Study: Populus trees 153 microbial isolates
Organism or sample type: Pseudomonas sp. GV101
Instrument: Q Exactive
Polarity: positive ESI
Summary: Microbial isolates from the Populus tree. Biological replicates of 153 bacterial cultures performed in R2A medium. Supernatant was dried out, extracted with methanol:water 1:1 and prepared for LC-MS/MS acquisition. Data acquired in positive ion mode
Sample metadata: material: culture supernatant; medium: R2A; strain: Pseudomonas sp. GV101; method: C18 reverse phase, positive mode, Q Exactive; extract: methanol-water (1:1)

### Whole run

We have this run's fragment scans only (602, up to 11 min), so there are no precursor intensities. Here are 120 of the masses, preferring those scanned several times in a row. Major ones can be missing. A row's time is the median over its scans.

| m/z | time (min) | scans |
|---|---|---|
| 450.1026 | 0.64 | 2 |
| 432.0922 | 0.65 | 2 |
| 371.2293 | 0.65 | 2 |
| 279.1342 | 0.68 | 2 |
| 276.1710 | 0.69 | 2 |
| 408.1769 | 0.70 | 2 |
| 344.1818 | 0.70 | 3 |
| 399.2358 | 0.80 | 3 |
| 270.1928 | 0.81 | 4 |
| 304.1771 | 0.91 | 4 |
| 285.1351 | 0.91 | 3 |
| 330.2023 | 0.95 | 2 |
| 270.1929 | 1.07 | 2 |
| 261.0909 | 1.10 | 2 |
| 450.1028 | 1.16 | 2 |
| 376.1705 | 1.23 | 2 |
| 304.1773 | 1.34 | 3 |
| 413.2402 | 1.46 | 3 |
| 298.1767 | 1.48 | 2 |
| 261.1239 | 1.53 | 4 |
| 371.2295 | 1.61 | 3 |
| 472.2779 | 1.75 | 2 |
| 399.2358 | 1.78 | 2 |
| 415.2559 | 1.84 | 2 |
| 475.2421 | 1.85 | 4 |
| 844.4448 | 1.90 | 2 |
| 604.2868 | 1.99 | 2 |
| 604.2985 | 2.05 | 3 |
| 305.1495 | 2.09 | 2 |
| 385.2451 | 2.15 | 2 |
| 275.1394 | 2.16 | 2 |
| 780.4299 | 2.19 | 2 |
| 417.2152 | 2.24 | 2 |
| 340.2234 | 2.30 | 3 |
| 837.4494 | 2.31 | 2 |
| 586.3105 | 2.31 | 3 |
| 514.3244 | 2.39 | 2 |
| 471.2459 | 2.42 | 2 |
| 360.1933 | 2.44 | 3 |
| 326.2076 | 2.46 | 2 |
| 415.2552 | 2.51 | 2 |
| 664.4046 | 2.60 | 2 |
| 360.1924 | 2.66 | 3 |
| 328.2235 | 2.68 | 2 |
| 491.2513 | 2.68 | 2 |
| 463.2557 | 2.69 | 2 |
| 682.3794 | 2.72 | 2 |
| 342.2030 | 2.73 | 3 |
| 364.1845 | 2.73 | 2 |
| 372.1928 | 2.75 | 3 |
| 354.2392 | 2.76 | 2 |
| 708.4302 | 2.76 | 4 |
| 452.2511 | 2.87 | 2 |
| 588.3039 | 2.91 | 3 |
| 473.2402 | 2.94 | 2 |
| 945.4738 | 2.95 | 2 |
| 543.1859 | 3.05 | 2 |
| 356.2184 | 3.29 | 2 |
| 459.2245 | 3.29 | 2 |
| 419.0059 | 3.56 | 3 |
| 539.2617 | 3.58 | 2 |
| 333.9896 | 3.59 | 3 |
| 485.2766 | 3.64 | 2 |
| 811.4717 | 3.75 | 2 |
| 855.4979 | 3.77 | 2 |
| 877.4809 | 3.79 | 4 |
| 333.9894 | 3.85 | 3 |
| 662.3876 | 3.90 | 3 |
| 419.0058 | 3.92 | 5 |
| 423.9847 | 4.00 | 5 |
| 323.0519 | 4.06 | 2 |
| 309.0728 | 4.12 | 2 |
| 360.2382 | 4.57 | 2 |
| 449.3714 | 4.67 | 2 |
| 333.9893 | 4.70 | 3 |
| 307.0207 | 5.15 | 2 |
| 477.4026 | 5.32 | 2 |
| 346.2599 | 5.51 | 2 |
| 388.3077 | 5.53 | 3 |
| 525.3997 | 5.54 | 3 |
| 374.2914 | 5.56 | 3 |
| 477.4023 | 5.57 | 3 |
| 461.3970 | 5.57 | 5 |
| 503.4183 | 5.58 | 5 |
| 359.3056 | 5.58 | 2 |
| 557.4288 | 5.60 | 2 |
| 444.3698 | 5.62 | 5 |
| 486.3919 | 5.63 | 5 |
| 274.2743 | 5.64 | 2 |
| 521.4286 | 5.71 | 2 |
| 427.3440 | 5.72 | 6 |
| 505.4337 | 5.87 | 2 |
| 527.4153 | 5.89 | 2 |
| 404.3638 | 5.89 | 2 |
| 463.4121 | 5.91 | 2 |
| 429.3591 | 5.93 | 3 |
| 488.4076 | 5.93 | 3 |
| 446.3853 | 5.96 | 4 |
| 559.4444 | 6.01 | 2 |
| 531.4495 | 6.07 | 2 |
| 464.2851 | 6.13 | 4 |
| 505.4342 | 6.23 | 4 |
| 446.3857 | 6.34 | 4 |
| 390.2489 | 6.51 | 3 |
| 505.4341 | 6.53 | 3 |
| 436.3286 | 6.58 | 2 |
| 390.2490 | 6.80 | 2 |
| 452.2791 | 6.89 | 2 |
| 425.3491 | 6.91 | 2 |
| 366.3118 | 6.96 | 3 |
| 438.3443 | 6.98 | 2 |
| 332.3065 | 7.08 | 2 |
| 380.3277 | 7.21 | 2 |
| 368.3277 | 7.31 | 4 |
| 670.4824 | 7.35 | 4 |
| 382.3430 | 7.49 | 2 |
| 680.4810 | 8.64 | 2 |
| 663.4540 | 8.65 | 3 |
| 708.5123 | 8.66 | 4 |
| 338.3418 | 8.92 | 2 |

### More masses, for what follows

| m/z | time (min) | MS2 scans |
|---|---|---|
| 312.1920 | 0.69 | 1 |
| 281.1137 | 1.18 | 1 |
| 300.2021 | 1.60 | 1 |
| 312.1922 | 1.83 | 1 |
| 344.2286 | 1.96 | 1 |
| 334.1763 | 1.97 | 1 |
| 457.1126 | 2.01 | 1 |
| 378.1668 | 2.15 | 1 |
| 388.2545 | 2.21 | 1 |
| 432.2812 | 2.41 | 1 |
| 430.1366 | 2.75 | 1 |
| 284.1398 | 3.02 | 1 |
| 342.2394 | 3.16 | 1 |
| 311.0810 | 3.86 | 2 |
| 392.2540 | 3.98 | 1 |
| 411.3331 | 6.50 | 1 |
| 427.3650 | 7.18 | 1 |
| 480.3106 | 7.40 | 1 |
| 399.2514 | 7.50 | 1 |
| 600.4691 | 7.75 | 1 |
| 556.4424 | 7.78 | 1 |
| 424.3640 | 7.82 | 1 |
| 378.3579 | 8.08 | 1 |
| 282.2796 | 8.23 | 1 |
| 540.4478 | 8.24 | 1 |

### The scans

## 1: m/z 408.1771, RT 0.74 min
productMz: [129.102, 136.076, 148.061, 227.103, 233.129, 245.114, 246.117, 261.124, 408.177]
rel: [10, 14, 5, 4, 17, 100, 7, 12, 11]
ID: Tentatively Tyr-Pro-Glu, NC(Cc1ccc(O)cc1)C(=O)N1CCCC1C(=O)NC(CCC(=O)O)C(=O)O or a related isomer (C19H25N3O7, [M+H]+).
Ranked candidates for C19H25N3O7 [M+H]+:
- Tyr-Pro-Glu, NC(Cc1ccc(O)cc1)C(=O)N1CCCC1C(=O)NC(CCC(=O)O)C(=O)O (0.34)
- something else (0.66)
Fragment ions:
- 408.177 precursor
- 261.124 C14H17N2O3+
- 245.114 C10H17N2O5+
- 233.129 C13H17N2O2+
- 227.103 C10H15N2O4+
- 148.061 C5H10NO4+
- 136.076 C8H10NO+
- 129.102 C6H13N2O+

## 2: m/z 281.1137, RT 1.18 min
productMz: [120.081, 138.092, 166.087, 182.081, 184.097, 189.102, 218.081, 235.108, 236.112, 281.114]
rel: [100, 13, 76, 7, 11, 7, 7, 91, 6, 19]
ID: [M+H]+ of C13H16N2O5. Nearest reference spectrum Asp-Phe, NC(CC(=O)O)C(=O)NC(Cc1ccccc1)C(=O)O; the fit is partial, so an isomer is as likely. Compound class: Carboxylic acids and derivatives.
Fragment ions:
- 281.114 precursor
- 235.108 C12H15N2O3+ (CH2O2 lost)
- 166.087 C9H12NO2+
- 120.081 C8H10N+

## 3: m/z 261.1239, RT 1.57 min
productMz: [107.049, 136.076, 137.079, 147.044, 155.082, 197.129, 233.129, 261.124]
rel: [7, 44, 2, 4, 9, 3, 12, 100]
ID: [M+H]+ of C14H16N2O3. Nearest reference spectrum cyclo(tyrosyl-prolyl), O=C1C(Cc2ccc(O)cc2)N=C(O)C2CCCN12; the fit is partial, so an isomer is as likely. Belongs to Carboxylic acids and derivatives.
Fragment ions:
- 261.124 precursor
- 233.129 C13H17N2O2+ (CO lost)
- 155.082 C7H11N2O2+
- 147.044 C9H7O2+
- 136.076 C8H10NO+
- 107.049 C7H7O+

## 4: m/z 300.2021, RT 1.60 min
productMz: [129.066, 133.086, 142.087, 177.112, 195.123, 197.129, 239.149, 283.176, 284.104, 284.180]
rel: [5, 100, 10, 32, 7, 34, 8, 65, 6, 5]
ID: [M+NH4]+ of C12H26O7; probably Hexaethylene glycol, OCCOCCOCCOCCOCCOCCO or a near isomer.
Ranked candidates for C12H26O7 [M+NH4]+:
- Hexaethylene glycol, OCCOCCOCCOCCOCCOCCO (0.47)
- something else (0.53)
Fragment ions:
- 283.176 C12H27O7+ (NH3 lost)
- 239.149 C10H23O6+ (C2H7NO lost)
- 195.123 C8H19O5+
- 133.086 C6H13O3+

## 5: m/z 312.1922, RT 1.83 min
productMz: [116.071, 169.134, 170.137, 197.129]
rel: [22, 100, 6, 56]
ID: Tentatively Pro-Val-Pro, CC(C)C(NC(=O)C1CCCN1)C(=O)N1CCCC1C(=O)O or a related isomer (C15H25N3O4, [M+H]+). Likely class: Carboxylic acids and derivatives.
Ranked candidates for C15H25N3O4 [M+H]+:
- Pro-Val-Pro, CC(C)C(NC(=O)C1CCCN1)C(=O)N1CCCC1C(=O)O (0.30)
- Val-pro-pro, CC(C)C(N)C(=O)N1CCCC1C(=O)N1CCCC1C(=O)O (0.11)
- something else (0.59)
Fragment ions:
- 197.129 C10H17N2O2+
- 169.134 C9H17N2O+
- 116.071 C5H10NO2+

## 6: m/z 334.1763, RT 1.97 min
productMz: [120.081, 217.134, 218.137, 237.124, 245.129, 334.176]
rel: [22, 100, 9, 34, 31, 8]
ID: Tentatively Pro-Phe-Ala, CC(NC(=O)C(Cc1ccccc1)NC(=O)C1CCCN1)C(=O)O or a related isomer (C17H23N3O4, [M+H]+). Likely class: Polypeptides.
Ranked candidates for C17H23N3O4 [M+H]+:
- Pro-Phe-Ala, CC(NC(=O)C(Cc1ccccc1)NC(=O)C1CCCN1)C(=O)O (0.42)
- something else (0.58)
Fragment ions:
- 334.176 precursor
- 245.129 C14H17N2O2+ (C3H7NO2 lost)
- 237.124 C12H17N2O3+ (C5H7NO lost)
- 217.134 C13H17N2O+
- 120.081 C8H10N+

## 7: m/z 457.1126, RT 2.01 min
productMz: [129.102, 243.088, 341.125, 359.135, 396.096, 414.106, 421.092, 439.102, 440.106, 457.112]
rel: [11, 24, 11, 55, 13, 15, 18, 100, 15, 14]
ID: C17H21N4O9P, [M+H]+: flavin mononucleotide or an isomer (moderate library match). Cc1cc2nc3c(O)nc(=O)nc-3n(CC(O)C(O)C(O)COP(=O)(O)O)c2cc1C. Belongs to Nucleosides, nucleotides, and analogues / Flavin nucleotides.
Fragment ions:
- 457.112 precursor
- 439.102 C17H20N4O8P+ (H2O lost)
- 421.092 C17H18N4O7P+ (2 H2O lost)
- 396.096 C16H19N3O7P+ (CH3NO2 lost)
- 359.135 C17H19N4O5+ (H3PO4 lost)
- 243.088 C12H11N4O2+

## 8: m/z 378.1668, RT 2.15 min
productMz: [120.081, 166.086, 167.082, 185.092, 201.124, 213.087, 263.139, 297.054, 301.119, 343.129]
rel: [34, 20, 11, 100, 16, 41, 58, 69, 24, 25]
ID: Tentatively Asp-Pro-Phe, NC(CC(=O)O)C(=O)N1CCCC1C(=O)NC(Cc1ccccc1)C(=O)O or a related isomer (C18H23N3O6, [M+H]+).
Ranked candidates for C18H23N3O6 [M+H]+:
- Asp-Pro-Phe, NC(CC(=O)O)C(=O)N1CCCC1C(=O)NC(Cc1ccccc1)C(=O)O (0.27)
- something else (0.73)
Fragment ions:
- 343.129 C18H19N2O5+ (H2O + NH3 lost)
- 301.119 C16H17N2O4+ (C2H7NO2 lost)
- 263.139 C14H19N2O3+
- 213.087 C9H13N2O4+
- 201.124 C9H17N2O3+
- 185.092 C8H13N2O3+
- 167.082 C8H11N2O2+
- 166.086 C9H12NO2+
- 120.081 C8H10N+

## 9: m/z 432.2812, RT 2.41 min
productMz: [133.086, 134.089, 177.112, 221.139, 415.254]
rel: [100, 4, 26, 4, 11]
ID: Best structure, with high confidence: Nonaethylene glycol, OCCOCCOCCOCCOCCOCCOCCOCCOCCO (C18H38O10, [M+NH4]+). Likely class: Organooxygen compounds.
Ranked candidates for C18H38O10 [M+NH4]+:
- Nonaethylene glycol, OCCOCCOCCOCCOCCOCCOCCOCCOCCO (0.92)
- something else (0.08)
Fragment ions:
- 415.254 C18H39O10+ (NH3 lost)
- 221.139 C10H21O5+ (*CCOCCOCCOCCOCCO)
- 177.112 C8H17O4+ (*CCOCCOCCOCCO)
- 133.086 C6H13O3+ (*CCOCCOCCO)

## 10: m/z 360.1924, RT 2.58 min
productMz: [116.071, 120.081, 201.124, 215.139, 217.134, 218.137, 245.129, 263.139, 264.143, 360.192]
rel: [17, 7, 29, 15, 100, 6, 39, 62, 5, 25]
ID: Tentatively Pro-Pro-Phe, O=C(O)C(Cc1ccccc1)NC(=O)C1CCCN1C(=O)C1CCCN1 or a related isomer (C19H25N3O4, [M+H]+). Likely class: Polypeptides.
Fragment ions:
- 360.192 precursor
- 263.139 C14H19N2O3+ (C5H7NO lost)
- 245.129 C14H17N2O2+
- 217.134 C13H17N2O+
- 215.139 C10H19N2O3+
- 201.124 C9H17N2O3+
- 120.081 C8H10N+
- 116.071 C5H10NO2+

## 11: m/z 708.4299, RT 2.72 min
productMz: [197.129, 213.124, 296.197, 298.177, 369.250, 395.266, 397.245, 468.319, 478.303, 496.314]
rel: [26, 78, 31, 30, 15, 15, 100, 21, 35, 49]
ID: [M+H]+ of C34H57N7O9; probably CC(C)C(NC(=O)C(NC(=O)C1CCCN1C(=O)C(N)C(C)O)C(C)C)C(=O)NC(C(=O)N1CCCC1C(=O)N1CCCC1C(=O)O)C(C)C or a near isomer. Likely class: Polypeptides.
Fragment ions:
- 496.314 C24H42N5O6+
- 395.266 C20H35N4O4+
- 369.250 C18H33N4O4+
- 296.197 C15H26N3O3+
- 213.124 C10H17N2O3+
- 197.129 C10H17N2O2+

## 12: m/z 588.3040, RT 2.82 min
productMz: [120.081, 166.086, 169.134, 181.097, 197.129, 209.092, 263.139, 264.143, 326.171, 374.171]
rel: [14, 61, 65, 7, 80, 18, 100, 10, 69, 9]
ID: [M+H]+ of C29H41N5O8; probably CC(C)C(NC(=O)C1CCCN1)C(=O)NC(CCC(=O)O)C(=O)N1CCCC1C(=O)NC(Cc1ccccc1)C(=O)O or a near isomer. Likely class: Polypeptides.
Fragment ions:
- 374.171 C19H24N3O5+
- 326.171 C15H24N3O5+
- 263.139 C14H19N2O3+
- 209.092 C10H13N2O3+
- 197.129 C10H17N2O2+
- 181.097 C9H13N2O2+
- 169.134 C9H17N2O+
- 166.086 C9H12NO2+
- 120.081 C8H10N+

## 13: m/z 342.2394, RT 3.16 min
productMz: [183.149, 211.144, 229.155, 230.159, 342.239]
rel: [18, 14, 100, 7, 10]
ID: [M+H]+ of C17H31N3O4: diprotin A, CCC(C)C(N)C(=O)N1CCCC1C(=O)NC(C(=O)O)C(C)CC, or an isomer much like it. Likely class: Carboxylic acids and derivatives.
Ranked candidates for C17H31N3O4 [M+H]+:
- diprotin A, CCC(C)C(N)C(=O)N1CCCC1C(=O)NC(C(=O)O)C(C)CC (0.19)
- Leu-Pro-Ile, CCC(C)C(NC(=O)C1CCCN1C(=O)C(N)CC(C)C)C(=O)O (0.07)
- Ile-Pro-Leu, CCC(C)C(N)C(=O)N1CCCC1C(=O)NC(CC(C)C)C(=O)O (0.06)
- Leu-Pro-Leu, CC(C)CC(N)C(=O)N1CCCC1C(=O)NC(CC(C)C)C(=O)O (0.05)
- something else (0.63)
Fragment ions:
- 342.239 precursor
- 229.155 C11H21N2O3+
- 211.144 C11H19N2O2+
- 183.149 C10H19N2O+

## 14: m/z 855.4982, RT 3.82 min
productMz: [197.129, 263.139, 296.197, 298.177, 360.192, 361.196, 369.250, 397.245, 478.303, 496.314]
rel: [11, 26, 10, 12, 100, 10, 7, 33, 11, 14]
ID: Tentatively CC(C)C(NC(=O)C(NC(=O)C1CCCN1C(=O)C(N)C(C)O)C(C)C)C(=O)NC(C(=O)N1CCCC1C(=O)N1CCCC1C(=O)NC(Cc1ccccc1)C(=O)O)C(C)C or a related isomer (C43H66N8O10, [M+H]+). Likely class: Polypeptides.
Fragment ions:
- 296.197 C15H26N3O3+
- 263.139 C14H19N2O3+
- 197.129 C10H17N2O2+

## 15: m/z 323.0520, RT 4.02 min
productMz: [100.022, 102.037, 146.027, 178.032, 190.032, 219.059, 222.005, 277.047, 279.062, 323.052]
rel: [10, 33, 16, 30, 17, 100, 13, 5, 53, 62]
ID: [M+H]+ of C14H14N2O3S2, probably CN1C(C(=O)O)CSC1c1csc(-c2ccccc2O)n1. Likely class: Carboxylic acids and derivatives.
Ranked candidates for C14H14N2O3S2 [M+H]+:
- CN1C(C(=O)O)CSC1c1csc(-c2ccccc2O)n1 (0.72)
- something else (0.28)
Fragment ions:
- 323.052 precursor
- 279.062 C13H15N2OS2+ (CO2 lost)
- 277.047 C13H13N2OS2+ (CH2O2 lost)
- 222.005 C10H8NOS2+
- 219.059 C11H11N2OS+
- 190.032 C10H8NOS+
- 178.032 C9H8NOS+ (*c1csc(-c2ccccc2O)n1)
- 146.027 C5H8NO2S+ (*C1SCC(C(=O)O)N1C)
- 102.037 C4H8NS+
- 100.022 C4H6NS+

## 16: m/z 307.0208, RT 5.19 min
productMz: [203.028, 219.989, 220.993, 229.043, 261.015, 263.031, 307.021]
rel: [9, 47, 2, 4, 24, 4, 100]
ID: Tentatively O=C(O)C1CSC(c2csc(-c3ccccc3O)n2)=N1 (C13H10N2O3S2, [M+H]+). Likely class: Carboxylic acids and derivatives.
Ranked candidates for C13H10N2O3S2 [M+H]+:
- O=C(O)C1CSC(c2csc(-c3ccccc3O)n2)=N1 (0.54)
- C=COc1ccc2nc(C3=NC(C(=O)O)CS3)sc2c1 (0.06)
- O=C(O)C1CSC(C=Cc2nc3ccc(O)cc3s2)=N1 (0.03)
- something else (0.37)
Fragment ions:
- 307.021 precursor
- 263.031 C12H11N2OS2+ (CO2 lost)
- 261.015 C12H9N2OS2+ (CH2O2 lost)
- 229.043 C12H9N2OS+ (CH2O2S lost)
- 219.989 C10H6NOS2+ (C3H5NO2 lost)
- 203.028 C10H7N2OS+

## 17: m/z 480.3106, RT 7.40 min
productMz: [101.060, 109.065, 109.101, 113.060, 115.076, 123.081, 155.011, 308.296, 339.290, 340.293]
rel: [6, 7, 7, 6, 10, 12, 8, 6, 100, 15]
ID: [M+H]+ of LPE 18:1, C23H46NO7P (rule-based lipid annotation). Double-bond position and branching are not determined.
Fragment ions:
- 339.290 C21H39O3+
- 308.296 C20H38NO+
- 155.011 C3H8O5P+
- 123.081 C8H11O+
- 115.076 C6H11O2+
- 113.060 C6H9O2+
- 109.101 C8H13+
- 109.065 C7H9O+
- 101.060 C5H9O2+

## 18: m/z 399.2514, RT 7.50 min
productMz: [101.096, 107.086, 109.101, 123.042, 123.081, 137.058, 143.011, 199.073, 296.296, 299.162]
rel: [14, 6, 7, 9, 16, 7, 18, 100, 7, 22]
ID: [M+H]+ of C18H39O7P, probably Tri(butoxyethyl)phosphate, CCCCOCCOP(=O)(OCCOCCCC)OCCOCCCC. Likely class: Organic phosphoric acids and derivatives.
Ranked candidates for C18H39O7P [M+H]+:
- Tri(butoxyethyl)phosphate, CCCCOCCOP(=O)(OCCOCCCC)OCCOCCCC (0.88)
- something else (0.12)
Fragment ions:
- 299.162 C12H28O6P+ (*OP(=O)(OCCOCCCC)OCCOCCCC)
- 199.073 C6H16O5P+
- 143.011 C2H8O5P+
- 123.081 C8H11O+
- 109.101 C8H13+
- 107.086 C8H11+
- 101.096 C6H13O+ (*CCOCCCC)

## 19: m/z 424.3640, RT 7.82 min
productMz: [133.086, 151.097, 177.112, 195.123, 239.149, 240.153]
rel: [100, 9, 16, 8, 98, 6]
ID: [M+NH4]+ of C22H46O6; probably Laureth-5, CCCCCCCCCCCCOCCOCCOCCOCCOCCO or a near isomer. Likely class: Organooxygen compounds.
Ranked candidates for C22H46O6 [M+NH4]+:
- Laureth-5, CCCCCCCCCCCCOCCOCCOCCOCCOCCO (0.44)
- CCCCCCCCCCC(C)OCCOCCOCCOCCOCCO (0.17)
- CCCCCCCCCC(CC)OCCOCCOCCOCCOCCO (0.04)
- CCCCCCCC(CCCC)OCCOCCOCCOCCOCCO (0.03)
- something else (0.32)
Fragment ions:
- 239.149 C10H23O6+
- 195.123 C8H19O5+
- 151.097 C6H15O4+

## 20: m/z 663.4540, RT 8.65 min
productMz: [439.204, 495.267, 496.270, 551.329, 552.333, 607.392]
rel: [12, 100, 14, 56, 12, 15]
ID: Level 2: Tris(2,4-di-tert-butylphenyl)phosphate | C42H63O4P | [M+H]+ | CC(C)(C)c1ccc(OP(=O)(Oc2ccc(C(C)(C)C)cc2C(C)(C)C)Oc2ccc(C(C)(C)C)cc2C(C)(C)C)c(C(C)(C)C)c1. Class: Organic acids and derivatives > Organic phosphoric acids and derivatives.
Fragment ions:
- 607.392 C38H56O4P+ (C4H8 lost)
- 551.329 C34H48O4P+
- 495.267 C30H40O4P+
- 439.204 C26H32O4P+

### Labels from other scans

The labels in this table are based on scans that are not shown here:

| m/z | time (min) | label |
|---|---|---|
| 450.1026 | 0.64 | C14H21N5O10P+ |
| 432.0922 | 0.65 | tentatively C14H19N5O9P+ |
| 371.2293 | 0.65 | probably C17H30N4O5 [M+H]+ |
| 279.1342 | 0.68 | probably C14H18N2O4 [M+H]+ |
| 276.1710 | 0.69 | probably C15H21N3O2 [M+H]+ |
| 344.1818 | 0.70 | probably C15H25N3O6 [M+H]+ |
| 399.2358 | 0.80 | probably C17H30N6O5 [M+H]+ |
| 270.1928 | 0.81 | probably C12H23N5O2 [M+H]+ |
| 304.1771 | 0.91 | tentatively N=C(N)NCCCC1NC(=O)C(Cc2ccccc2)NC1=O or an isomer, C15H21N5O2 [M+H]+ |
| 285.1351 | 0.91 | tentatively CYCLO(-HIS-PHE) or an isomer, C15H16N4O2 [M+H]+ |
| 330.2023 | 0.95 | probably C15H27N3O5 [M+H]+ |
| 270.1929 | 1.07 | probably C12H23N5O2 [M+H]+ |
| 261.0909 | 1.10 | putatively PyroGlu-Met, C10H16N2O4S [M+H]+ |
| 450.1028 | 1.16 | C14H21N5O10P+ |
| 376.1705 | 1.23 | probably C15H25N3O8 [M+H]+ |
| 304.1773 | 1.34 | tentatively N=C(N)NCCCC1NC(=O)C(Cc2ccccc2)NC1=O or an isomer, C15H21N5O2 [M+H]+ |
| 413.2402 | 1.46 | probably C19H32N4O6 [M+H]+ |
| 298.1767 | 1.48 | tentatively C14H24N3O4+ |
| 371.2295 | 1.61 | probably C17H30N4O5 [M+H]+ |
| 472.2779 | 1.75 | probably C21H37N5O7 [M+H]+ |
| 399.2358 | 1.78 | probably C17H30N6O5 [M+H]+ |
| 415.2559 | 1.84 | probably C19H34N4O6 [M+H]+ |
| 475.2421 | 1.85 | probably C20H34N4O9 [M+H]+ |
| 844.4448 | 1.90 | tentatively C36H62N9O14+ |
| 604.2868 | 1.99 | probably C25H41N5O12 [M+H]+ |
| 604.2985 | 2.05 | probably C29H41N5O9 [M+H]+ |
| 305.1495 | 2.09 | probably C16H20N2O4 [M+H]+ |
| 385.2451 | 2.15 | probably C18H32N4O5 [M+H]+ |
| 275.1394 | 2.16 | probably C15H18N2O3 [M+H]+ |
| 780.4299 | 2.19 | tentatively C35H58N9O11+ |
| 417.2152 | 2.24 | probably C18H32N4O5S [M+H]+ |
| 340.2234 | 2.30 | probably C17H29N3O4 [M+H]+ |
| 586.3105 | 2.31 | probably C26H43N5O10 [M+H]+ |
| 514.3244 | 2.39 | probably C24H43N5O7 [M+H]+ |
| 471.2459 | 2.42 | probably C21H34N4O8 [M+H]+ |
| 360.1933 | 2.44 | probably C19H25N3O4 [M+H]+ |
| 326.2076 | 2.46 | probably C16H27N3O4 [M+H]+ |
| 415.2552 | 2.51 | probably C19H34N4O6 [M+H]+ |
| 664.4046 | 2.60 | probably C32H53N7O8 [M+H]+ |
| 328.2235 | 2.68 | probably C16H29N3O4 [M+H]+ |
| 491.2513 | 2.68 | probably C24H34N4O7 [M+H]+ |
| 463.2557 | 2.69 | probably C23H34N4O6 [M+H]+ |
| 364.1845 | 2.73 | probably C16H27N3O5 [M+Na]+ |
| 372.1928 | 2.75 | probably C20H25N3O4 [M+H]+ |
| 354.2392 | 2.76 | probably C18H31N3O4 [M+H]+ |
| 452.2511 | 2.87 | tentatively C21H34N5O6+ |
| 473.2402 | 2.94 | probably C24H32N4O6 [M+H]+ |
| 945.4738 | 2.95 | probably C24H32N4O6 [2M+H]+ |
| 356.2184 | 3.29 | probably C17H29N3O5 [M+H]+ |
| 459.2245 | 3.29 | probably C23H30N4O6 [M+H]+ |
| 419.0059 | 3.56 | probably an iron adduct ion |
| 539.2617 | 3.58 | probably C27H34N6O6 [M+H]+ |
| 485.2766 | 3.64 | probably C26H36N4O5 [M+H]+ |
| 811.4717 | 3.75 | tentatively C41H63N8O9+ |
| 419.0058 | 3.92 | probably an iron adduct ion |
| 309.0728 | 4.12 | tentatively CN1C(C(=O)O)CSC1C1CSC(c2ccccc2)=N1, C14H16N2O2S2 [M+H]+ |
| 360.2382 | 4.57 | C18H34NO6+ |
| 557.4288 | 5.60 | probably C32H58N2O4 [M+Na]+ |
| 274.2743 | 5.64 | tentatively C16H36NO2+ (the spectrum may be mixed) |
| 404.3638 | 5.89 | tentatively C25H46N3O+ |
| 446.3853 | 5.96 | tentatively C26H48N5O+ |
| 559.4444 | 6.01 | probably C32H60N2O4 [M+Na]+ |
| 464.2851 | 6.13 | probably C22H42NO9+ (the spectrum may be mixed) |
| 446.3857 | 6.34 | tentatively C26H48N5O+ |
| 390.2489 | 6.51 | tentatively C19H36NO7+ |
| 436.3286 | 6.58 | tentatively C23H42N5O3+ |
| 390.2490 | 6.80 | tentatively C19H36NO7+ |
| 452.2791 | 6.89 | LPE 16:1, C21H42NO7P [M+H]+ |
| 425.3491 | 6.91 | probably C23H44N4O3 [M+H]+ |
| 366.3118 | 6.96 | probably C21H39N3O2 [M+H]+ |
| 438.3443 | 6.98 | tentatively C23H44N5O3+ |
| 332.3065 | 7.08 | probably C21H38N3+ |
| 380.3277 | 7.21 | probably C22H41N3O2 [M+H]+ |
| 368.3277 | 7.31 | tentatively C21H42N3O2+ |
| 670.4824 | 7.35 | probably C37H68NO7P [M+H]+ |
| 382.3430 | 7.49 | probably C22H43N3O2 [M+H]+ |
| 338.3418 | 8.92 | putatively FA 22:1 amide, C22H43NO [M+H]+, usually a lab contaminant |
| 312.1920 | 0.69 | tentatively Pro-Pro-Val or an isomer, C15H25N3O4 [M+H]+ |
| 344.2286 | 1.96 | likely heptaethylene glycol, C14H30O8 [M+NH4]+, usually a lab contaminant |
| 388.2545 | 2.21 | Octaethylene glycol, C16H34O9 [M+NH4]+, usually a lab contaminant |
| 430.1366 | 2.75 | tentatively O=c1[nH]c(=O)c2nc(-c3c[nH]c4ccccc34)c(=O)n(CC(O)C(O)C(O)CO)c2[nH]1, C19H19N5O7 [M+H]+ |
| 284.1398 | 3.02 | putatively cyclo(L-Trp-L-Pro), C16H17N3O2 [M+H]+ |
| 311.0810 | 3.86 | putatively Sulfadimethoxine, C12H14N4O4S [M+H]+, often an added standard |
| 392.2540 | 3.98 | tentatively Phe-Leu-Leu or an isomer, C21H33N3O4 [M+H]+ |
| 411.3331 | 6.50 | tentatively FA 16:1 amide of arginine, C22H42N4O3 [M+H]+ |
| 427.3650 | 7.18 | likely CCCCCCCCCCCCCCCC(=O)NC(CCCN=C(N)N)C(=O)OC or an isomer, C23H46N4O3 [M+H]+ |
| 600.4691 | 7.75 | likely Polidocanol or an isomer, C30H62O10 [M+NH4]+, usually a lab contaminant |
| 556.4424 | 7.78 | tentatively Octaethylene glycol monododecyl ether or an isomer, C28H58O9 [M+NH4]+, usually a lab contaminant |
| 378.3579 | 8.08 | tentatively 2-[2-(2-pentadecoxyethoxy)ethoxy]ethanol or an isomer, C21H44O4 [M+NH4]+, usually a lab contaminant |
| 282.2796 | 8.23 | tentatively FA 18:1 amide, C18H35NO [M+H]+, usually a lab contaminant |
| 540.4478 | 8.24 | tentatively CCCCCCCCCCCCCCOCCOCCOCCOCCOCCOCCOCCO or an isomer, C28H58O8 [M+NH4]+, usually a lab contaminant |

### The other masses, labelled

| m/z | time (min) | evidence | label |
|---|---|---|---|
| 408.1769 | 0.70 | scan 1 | tentatively Tyr-Pro-Glu or an isomer, C19H25N3O7 [M+H]+ |
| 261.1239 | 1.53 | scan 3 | tentatively cyclo(tyrosyl-prolyl) or an isomer, C14H16N2O3 [M+H]+ |
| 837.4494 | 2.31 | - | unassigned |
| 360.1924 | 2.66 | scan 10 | tentatively Pro-Pro-Phe or an isomer, C19H25N3O4 [M+H]+ |
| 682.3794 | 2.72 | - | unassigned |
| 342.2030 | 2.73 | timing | probably [M+H]+ of the molecule that gives 364.1845 (C16H27N3O5) |
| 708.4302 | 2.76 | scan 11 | likely CC(C)C(NC(=O)C(NC(=O)C1CCCN1C(=O)C(N)C(C)O)C(C)C)C(=O)NC(C(=O)N1CCCC1C(=O)N1CCCC1C(=O)O)C(C)C or an isomer, C34H57N7O9 [M+H]+ |
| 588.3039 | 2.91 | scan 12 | likely CC(C)C(NC(=O)C1CCCN1)C(=O)NC(CCC(=O)O)C(=O)N1CCCC1C(=O)NC(Cc1ccccc1)C(=O)O or an isomer, C29H41N5O8 [M+H]+ |
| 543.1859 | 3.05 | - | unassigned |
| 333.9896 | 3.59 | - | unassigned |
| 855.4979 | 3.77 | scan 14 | tentatively CC(C)C(NC(=O)C(NC(=O)C1CCCN1C(=O)C(N)C(C)O)C(C)C)C(=O)NC(C(=O)N1CCCC1C(=O)N1CCCC1C(=O)NC(Cc1ccccc1)C(=O)O)C(C)C or an isomer, C43H66N8O10 [M+H]+ |
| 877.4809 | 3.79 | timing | probably [M+Na]+ of the molecule that gives 855.4979 (C43H66N8O10) |
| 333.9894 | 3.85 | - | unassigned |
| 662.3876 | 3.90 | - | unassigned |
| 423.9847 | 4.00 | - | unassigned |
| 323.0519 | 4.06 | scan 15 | likely CN1C(C(=O)O)CSC1c1csc(-c2ccccc2O)n1, C14H14N2O3S2 [M+H]+ |
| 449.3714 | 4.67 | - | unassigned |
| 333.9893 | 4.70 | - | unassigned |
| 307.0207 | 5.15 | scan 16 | tentatively O=C(O)C1CSC(c2csc(-c3ccccc3O)n2)=N1, C13H10N2O3S2 [M+H]+ |
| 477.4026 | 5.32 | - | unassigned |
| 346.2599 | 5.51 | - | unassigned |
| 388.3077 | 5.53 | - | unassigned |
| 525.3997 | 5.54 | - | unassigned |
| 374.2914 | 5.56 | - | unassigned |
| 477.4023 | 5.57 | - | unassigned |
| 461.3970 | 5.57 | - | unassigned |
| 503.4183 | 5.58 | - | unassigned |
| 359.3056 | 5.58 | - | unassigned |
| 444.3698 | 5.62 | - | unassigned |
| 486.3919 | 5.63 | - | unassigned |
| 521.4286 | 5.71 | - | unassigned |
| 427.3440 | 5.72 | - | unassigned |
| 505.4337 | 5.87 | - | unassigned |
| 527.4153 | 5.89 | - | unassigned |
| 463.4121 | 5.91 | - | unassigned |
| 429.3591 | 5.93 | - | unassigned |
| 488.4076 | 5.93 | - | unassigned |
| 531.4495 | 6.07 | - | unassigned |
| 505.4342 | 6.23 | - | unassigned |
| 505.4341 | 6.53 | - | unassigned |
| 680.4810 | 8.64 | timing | probably [M+NH4]+ of the molecule that gives 663.4540 (putatively Tris(2,4-di-tert-butylphenyl)phosphate), usually a lab contaminant |
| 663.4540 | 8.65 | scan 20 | putatively Tris(2,4-di-tert-butylphenyl)phosphate, C42H63O4P [M+H]+, usually a lab contaminant |
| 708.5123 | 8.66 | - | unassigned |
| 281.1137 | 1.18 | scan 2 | tentatively Asp-Phe or an isomer, C13H16N2O5 [M+H]+ |
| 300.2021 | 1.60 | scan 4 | likely Hexaethylene glycol or an isomer, C12H26O7 [M+NH4]+, usually a lab contaminant |
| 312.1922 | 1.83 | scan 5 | tentatively Pro-Val-Pro or an isomer, C15H25N3O4 [M+H]+ |
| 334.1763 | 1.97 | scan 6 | tentatively Pro-Phe-Ala or an isomer, C17H23N3O4 [M+H]+ |
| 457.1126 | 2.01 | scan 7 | tentatively flavin mononucleotide or an isomer, C17H21N4O9P [M+H]+ |
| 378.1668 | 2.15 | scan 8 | tentatively Asp-Pro-Phe or an isomer, C18H23N3O6 [M+H]+ |
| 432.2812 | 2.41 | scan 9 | Nonaethylene glycol, C18H38O10 [M+NH4]+, usually a lab contaminant |
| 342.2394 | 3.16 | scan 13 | diprotin A or an isomer, C17H31N3O4 [M+H]+ |
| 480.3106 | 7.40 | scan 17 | LPE 18:1, C23H46NO7P [M+H]+ |
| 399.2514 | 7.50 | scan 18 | likely Tri(butoxyethyl)phosphate, C18H39O7P [M+H]+, usually a lab contaminant |
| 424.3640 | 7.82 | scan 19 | likely Laureth-5 or an isomer, C22H46O6 [M+NH4]+, usually a lab contaminant |

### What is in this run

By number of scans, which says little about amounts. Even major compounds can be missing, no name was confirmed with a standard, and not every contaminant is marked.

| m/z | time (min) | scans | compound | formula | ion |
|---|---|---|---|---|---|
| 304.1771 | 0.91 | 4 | tentatively N=C(N)NCCCC1NC(=O)C(Cc2ccccc2)NC1=O or an isomer | C15H21N5O2 | [M+H]+ |
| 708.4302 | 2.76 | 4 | likely CC(C)C(NC(=O)C(NC(=O)C1CCCN1C(=O)C(N)C(C)O)C(C)C)C(=O)NC(C(=O)N1CCCC1C(=O)N1CCCC1C(=O)O)C(C)C or an isomer | C34H57N7O9 | [M+H]+ |
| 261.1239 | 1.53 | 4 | tentatively cyclo(tyrosyl-prolyl) or an isomer | C14H16N2O3 | [M+H]+ |
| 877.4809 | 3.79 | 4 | tentatively CC(C)C(NC(=O)C(NC(=O)C1CCCN1C(=O)C(N)C(C)O)C(C)C)C(=O)NC(C(=O)N1CCCC1C(=O)N1CCCC1C(=O)NC(Cc1ccccc1)C(=O)O)C(C)C or an isomer | C43H66N8O10 | probably [M+Na]+ |
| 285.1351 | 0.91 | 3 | tentatively CYCLO(-HIS-PHE) or an isomer | C15H16N4O2 | [M+H]+ |
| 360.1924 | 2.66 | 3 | tentatively Pro-Pro-Phe or an isomer | C19H25N3O4 | [M+H]+ |
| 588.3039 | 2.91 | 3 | likely CC(C)C(NC(=O)C1CCCN1)C(=O)NC(CCC(=O)O)C(=O)N1CCCC1C(=O)NC(Cc1ccccc1)C(=O)O or an isomer | C29H41N5O8 | [M+H]+ |
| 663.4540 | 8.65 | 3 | putatively Tris(2,4-di-tert-butylphenyl)phosphate, usually a lab contaminant | C42H63O4P | [M+H]+ |
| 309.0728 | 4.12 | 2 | tentatively CN1C(C(=O)O)CSC1C1CSC(c2ccccc2)=N1 | C14H16N2O2S2 | [M+H]+ |
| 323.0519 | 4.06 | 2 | likely CN1C(C(=O)O)CSC1c1csc(-c2ccccc2O)n1 | C14H14N2O3S2 | [M+H]+ |
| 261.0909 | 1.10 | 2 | putatively PyroGlu-Met | C10H16N2O4S | [M+H]+ |
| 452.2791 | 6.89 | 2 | LPE 16:1 | C21H42NO7P | [M+H]+ |
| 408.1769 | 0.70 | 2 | tentatively Tyr-Pro-Glu or an isomer | C19H25N3O7 | [M+H]+ |
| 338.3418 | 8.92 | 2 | putatively FA 22:1 amide, usually a lab contaminant | C22H43NO | [M+H]+ |
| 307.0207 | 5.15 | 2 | tentatively O=C(O)C1CSC(c2csc(-c3ccccc3O)n2)=N1 | C13H10N2O3S2 | [M+H]+ |
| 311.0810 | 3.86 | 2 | putatively Sulfadimethoxine, often an added standard | C12H14N4O4S | [M+H]+ |
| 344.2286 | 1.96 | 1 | likely heptaethylene glycol, usually a lab contaminant | C14H30O8 | [M+NH4]+ |
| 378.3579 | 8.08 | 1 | tentatively 2-[2-(2-pentadecoxyethoxy)ethoxy]ethanol or an isomer, usually a lab contaminant | C21H44O4 | [M+NH4]+ |
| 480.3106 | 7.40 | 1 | LPE 18:1 | C23H46NO7P | [M+H]+ |
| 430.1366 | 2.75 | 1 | tentatively O=c1[nH]c(=O)c2nc(-c3c[nH]c4ccccc34)c(=O)n(CC(O)C(O)C(O)CO)c2[nH]1 | C19H19N5O7 | [M+H]+ |
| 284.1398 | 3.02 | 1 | putatively cyclo(L-Trp-L-Pro) | C16H17N3O2 | [M+H]+ |
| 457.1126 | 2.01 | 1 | tentatively flavin mononucleotide or an isomer | C17H21N4O9P | [M+H]+ |
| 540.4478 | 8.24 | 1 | tentatively CCCCCCCCCCCCCCOCCOCCOCCOCCOCCOCCOCCO or an isomer, usually a lab contaminant | C28H58O8 | [M+NH4]+ |
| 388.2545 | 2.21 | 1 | Octaethylene glycol, usually a lab contaminant | C16H34O9 | [M+NH4]+ |
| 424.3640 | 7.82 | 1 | likely Laureth-5 or an isomer, usually a lab contaminant | C22H46O6 | [M+NH4]+ |
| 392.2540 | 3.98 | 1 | tentatively Phe-Leu-Leu or an isomer | C21H33N3O4 | [M+H]+ |
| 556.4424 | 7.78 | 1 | tentatively Octaethylene glycol monododecyl ether or an isomer, usually a lab contaminant | C28H58O9 | [M+NH4]+ |
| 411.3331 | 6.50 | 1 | tentatively FA 16:1 amide of arginine | C22H42N4O3 | [M+H]+ |
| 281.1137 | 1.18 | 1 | tentatively Asp-Phe or an isomer | C13H16N2O5 | [M+H]+ |
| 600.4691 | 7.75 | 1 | likely Polidocanol or an isomer, usually a lab contaminant | C30H62O10 | [M+NH4]+ |
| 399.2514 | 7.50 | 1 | likely Tri(butoxyethyl)phosphate, usually a lab contaminant | C18H39O7P | [M+H]+ |
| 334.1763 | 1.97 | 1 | tentatively Pro-Phe-Ala or an isomer | C17H23N3O4 | [M+H]+ |
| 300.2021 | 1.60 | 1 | likely Hexaethylene glycol or an isomer, usually a lab contaminant | C12H26O7 | [M+NH4]+ |
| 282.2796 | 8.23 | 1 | tentatively FA 18:1 amide, usually a lab contaminant | C18H35NO | [M+H]+ |
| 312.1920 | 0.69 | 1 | tentatively Pro-Pro-Val or an isomer | C15H25N3O4 | [M+H]+ |
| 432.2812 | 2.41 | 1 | Nonaethylene glycol, usually a lab contaminant | C18H38O10 | [M+NH4]+ |
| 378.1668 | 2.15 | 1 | tentatively Asp-Pro-Phe or an isomer | C18H23N3O6 | [M+H]+ |
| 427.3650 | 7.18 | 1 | likely CCCCCCCCCCCCCCCC(=O)NC(CCCN=C(N)N)C(=O)OC or an isomer | C23H46N4O3 | [M+H]+ |
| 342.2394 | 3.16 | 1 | diprotin A or an isomer | C17H31N3O4 | [M+H]+ |
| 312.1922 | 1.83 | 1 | tentatively Pro-Val-Pro or an isomer | C15H25N3O4 | [M+H]+ |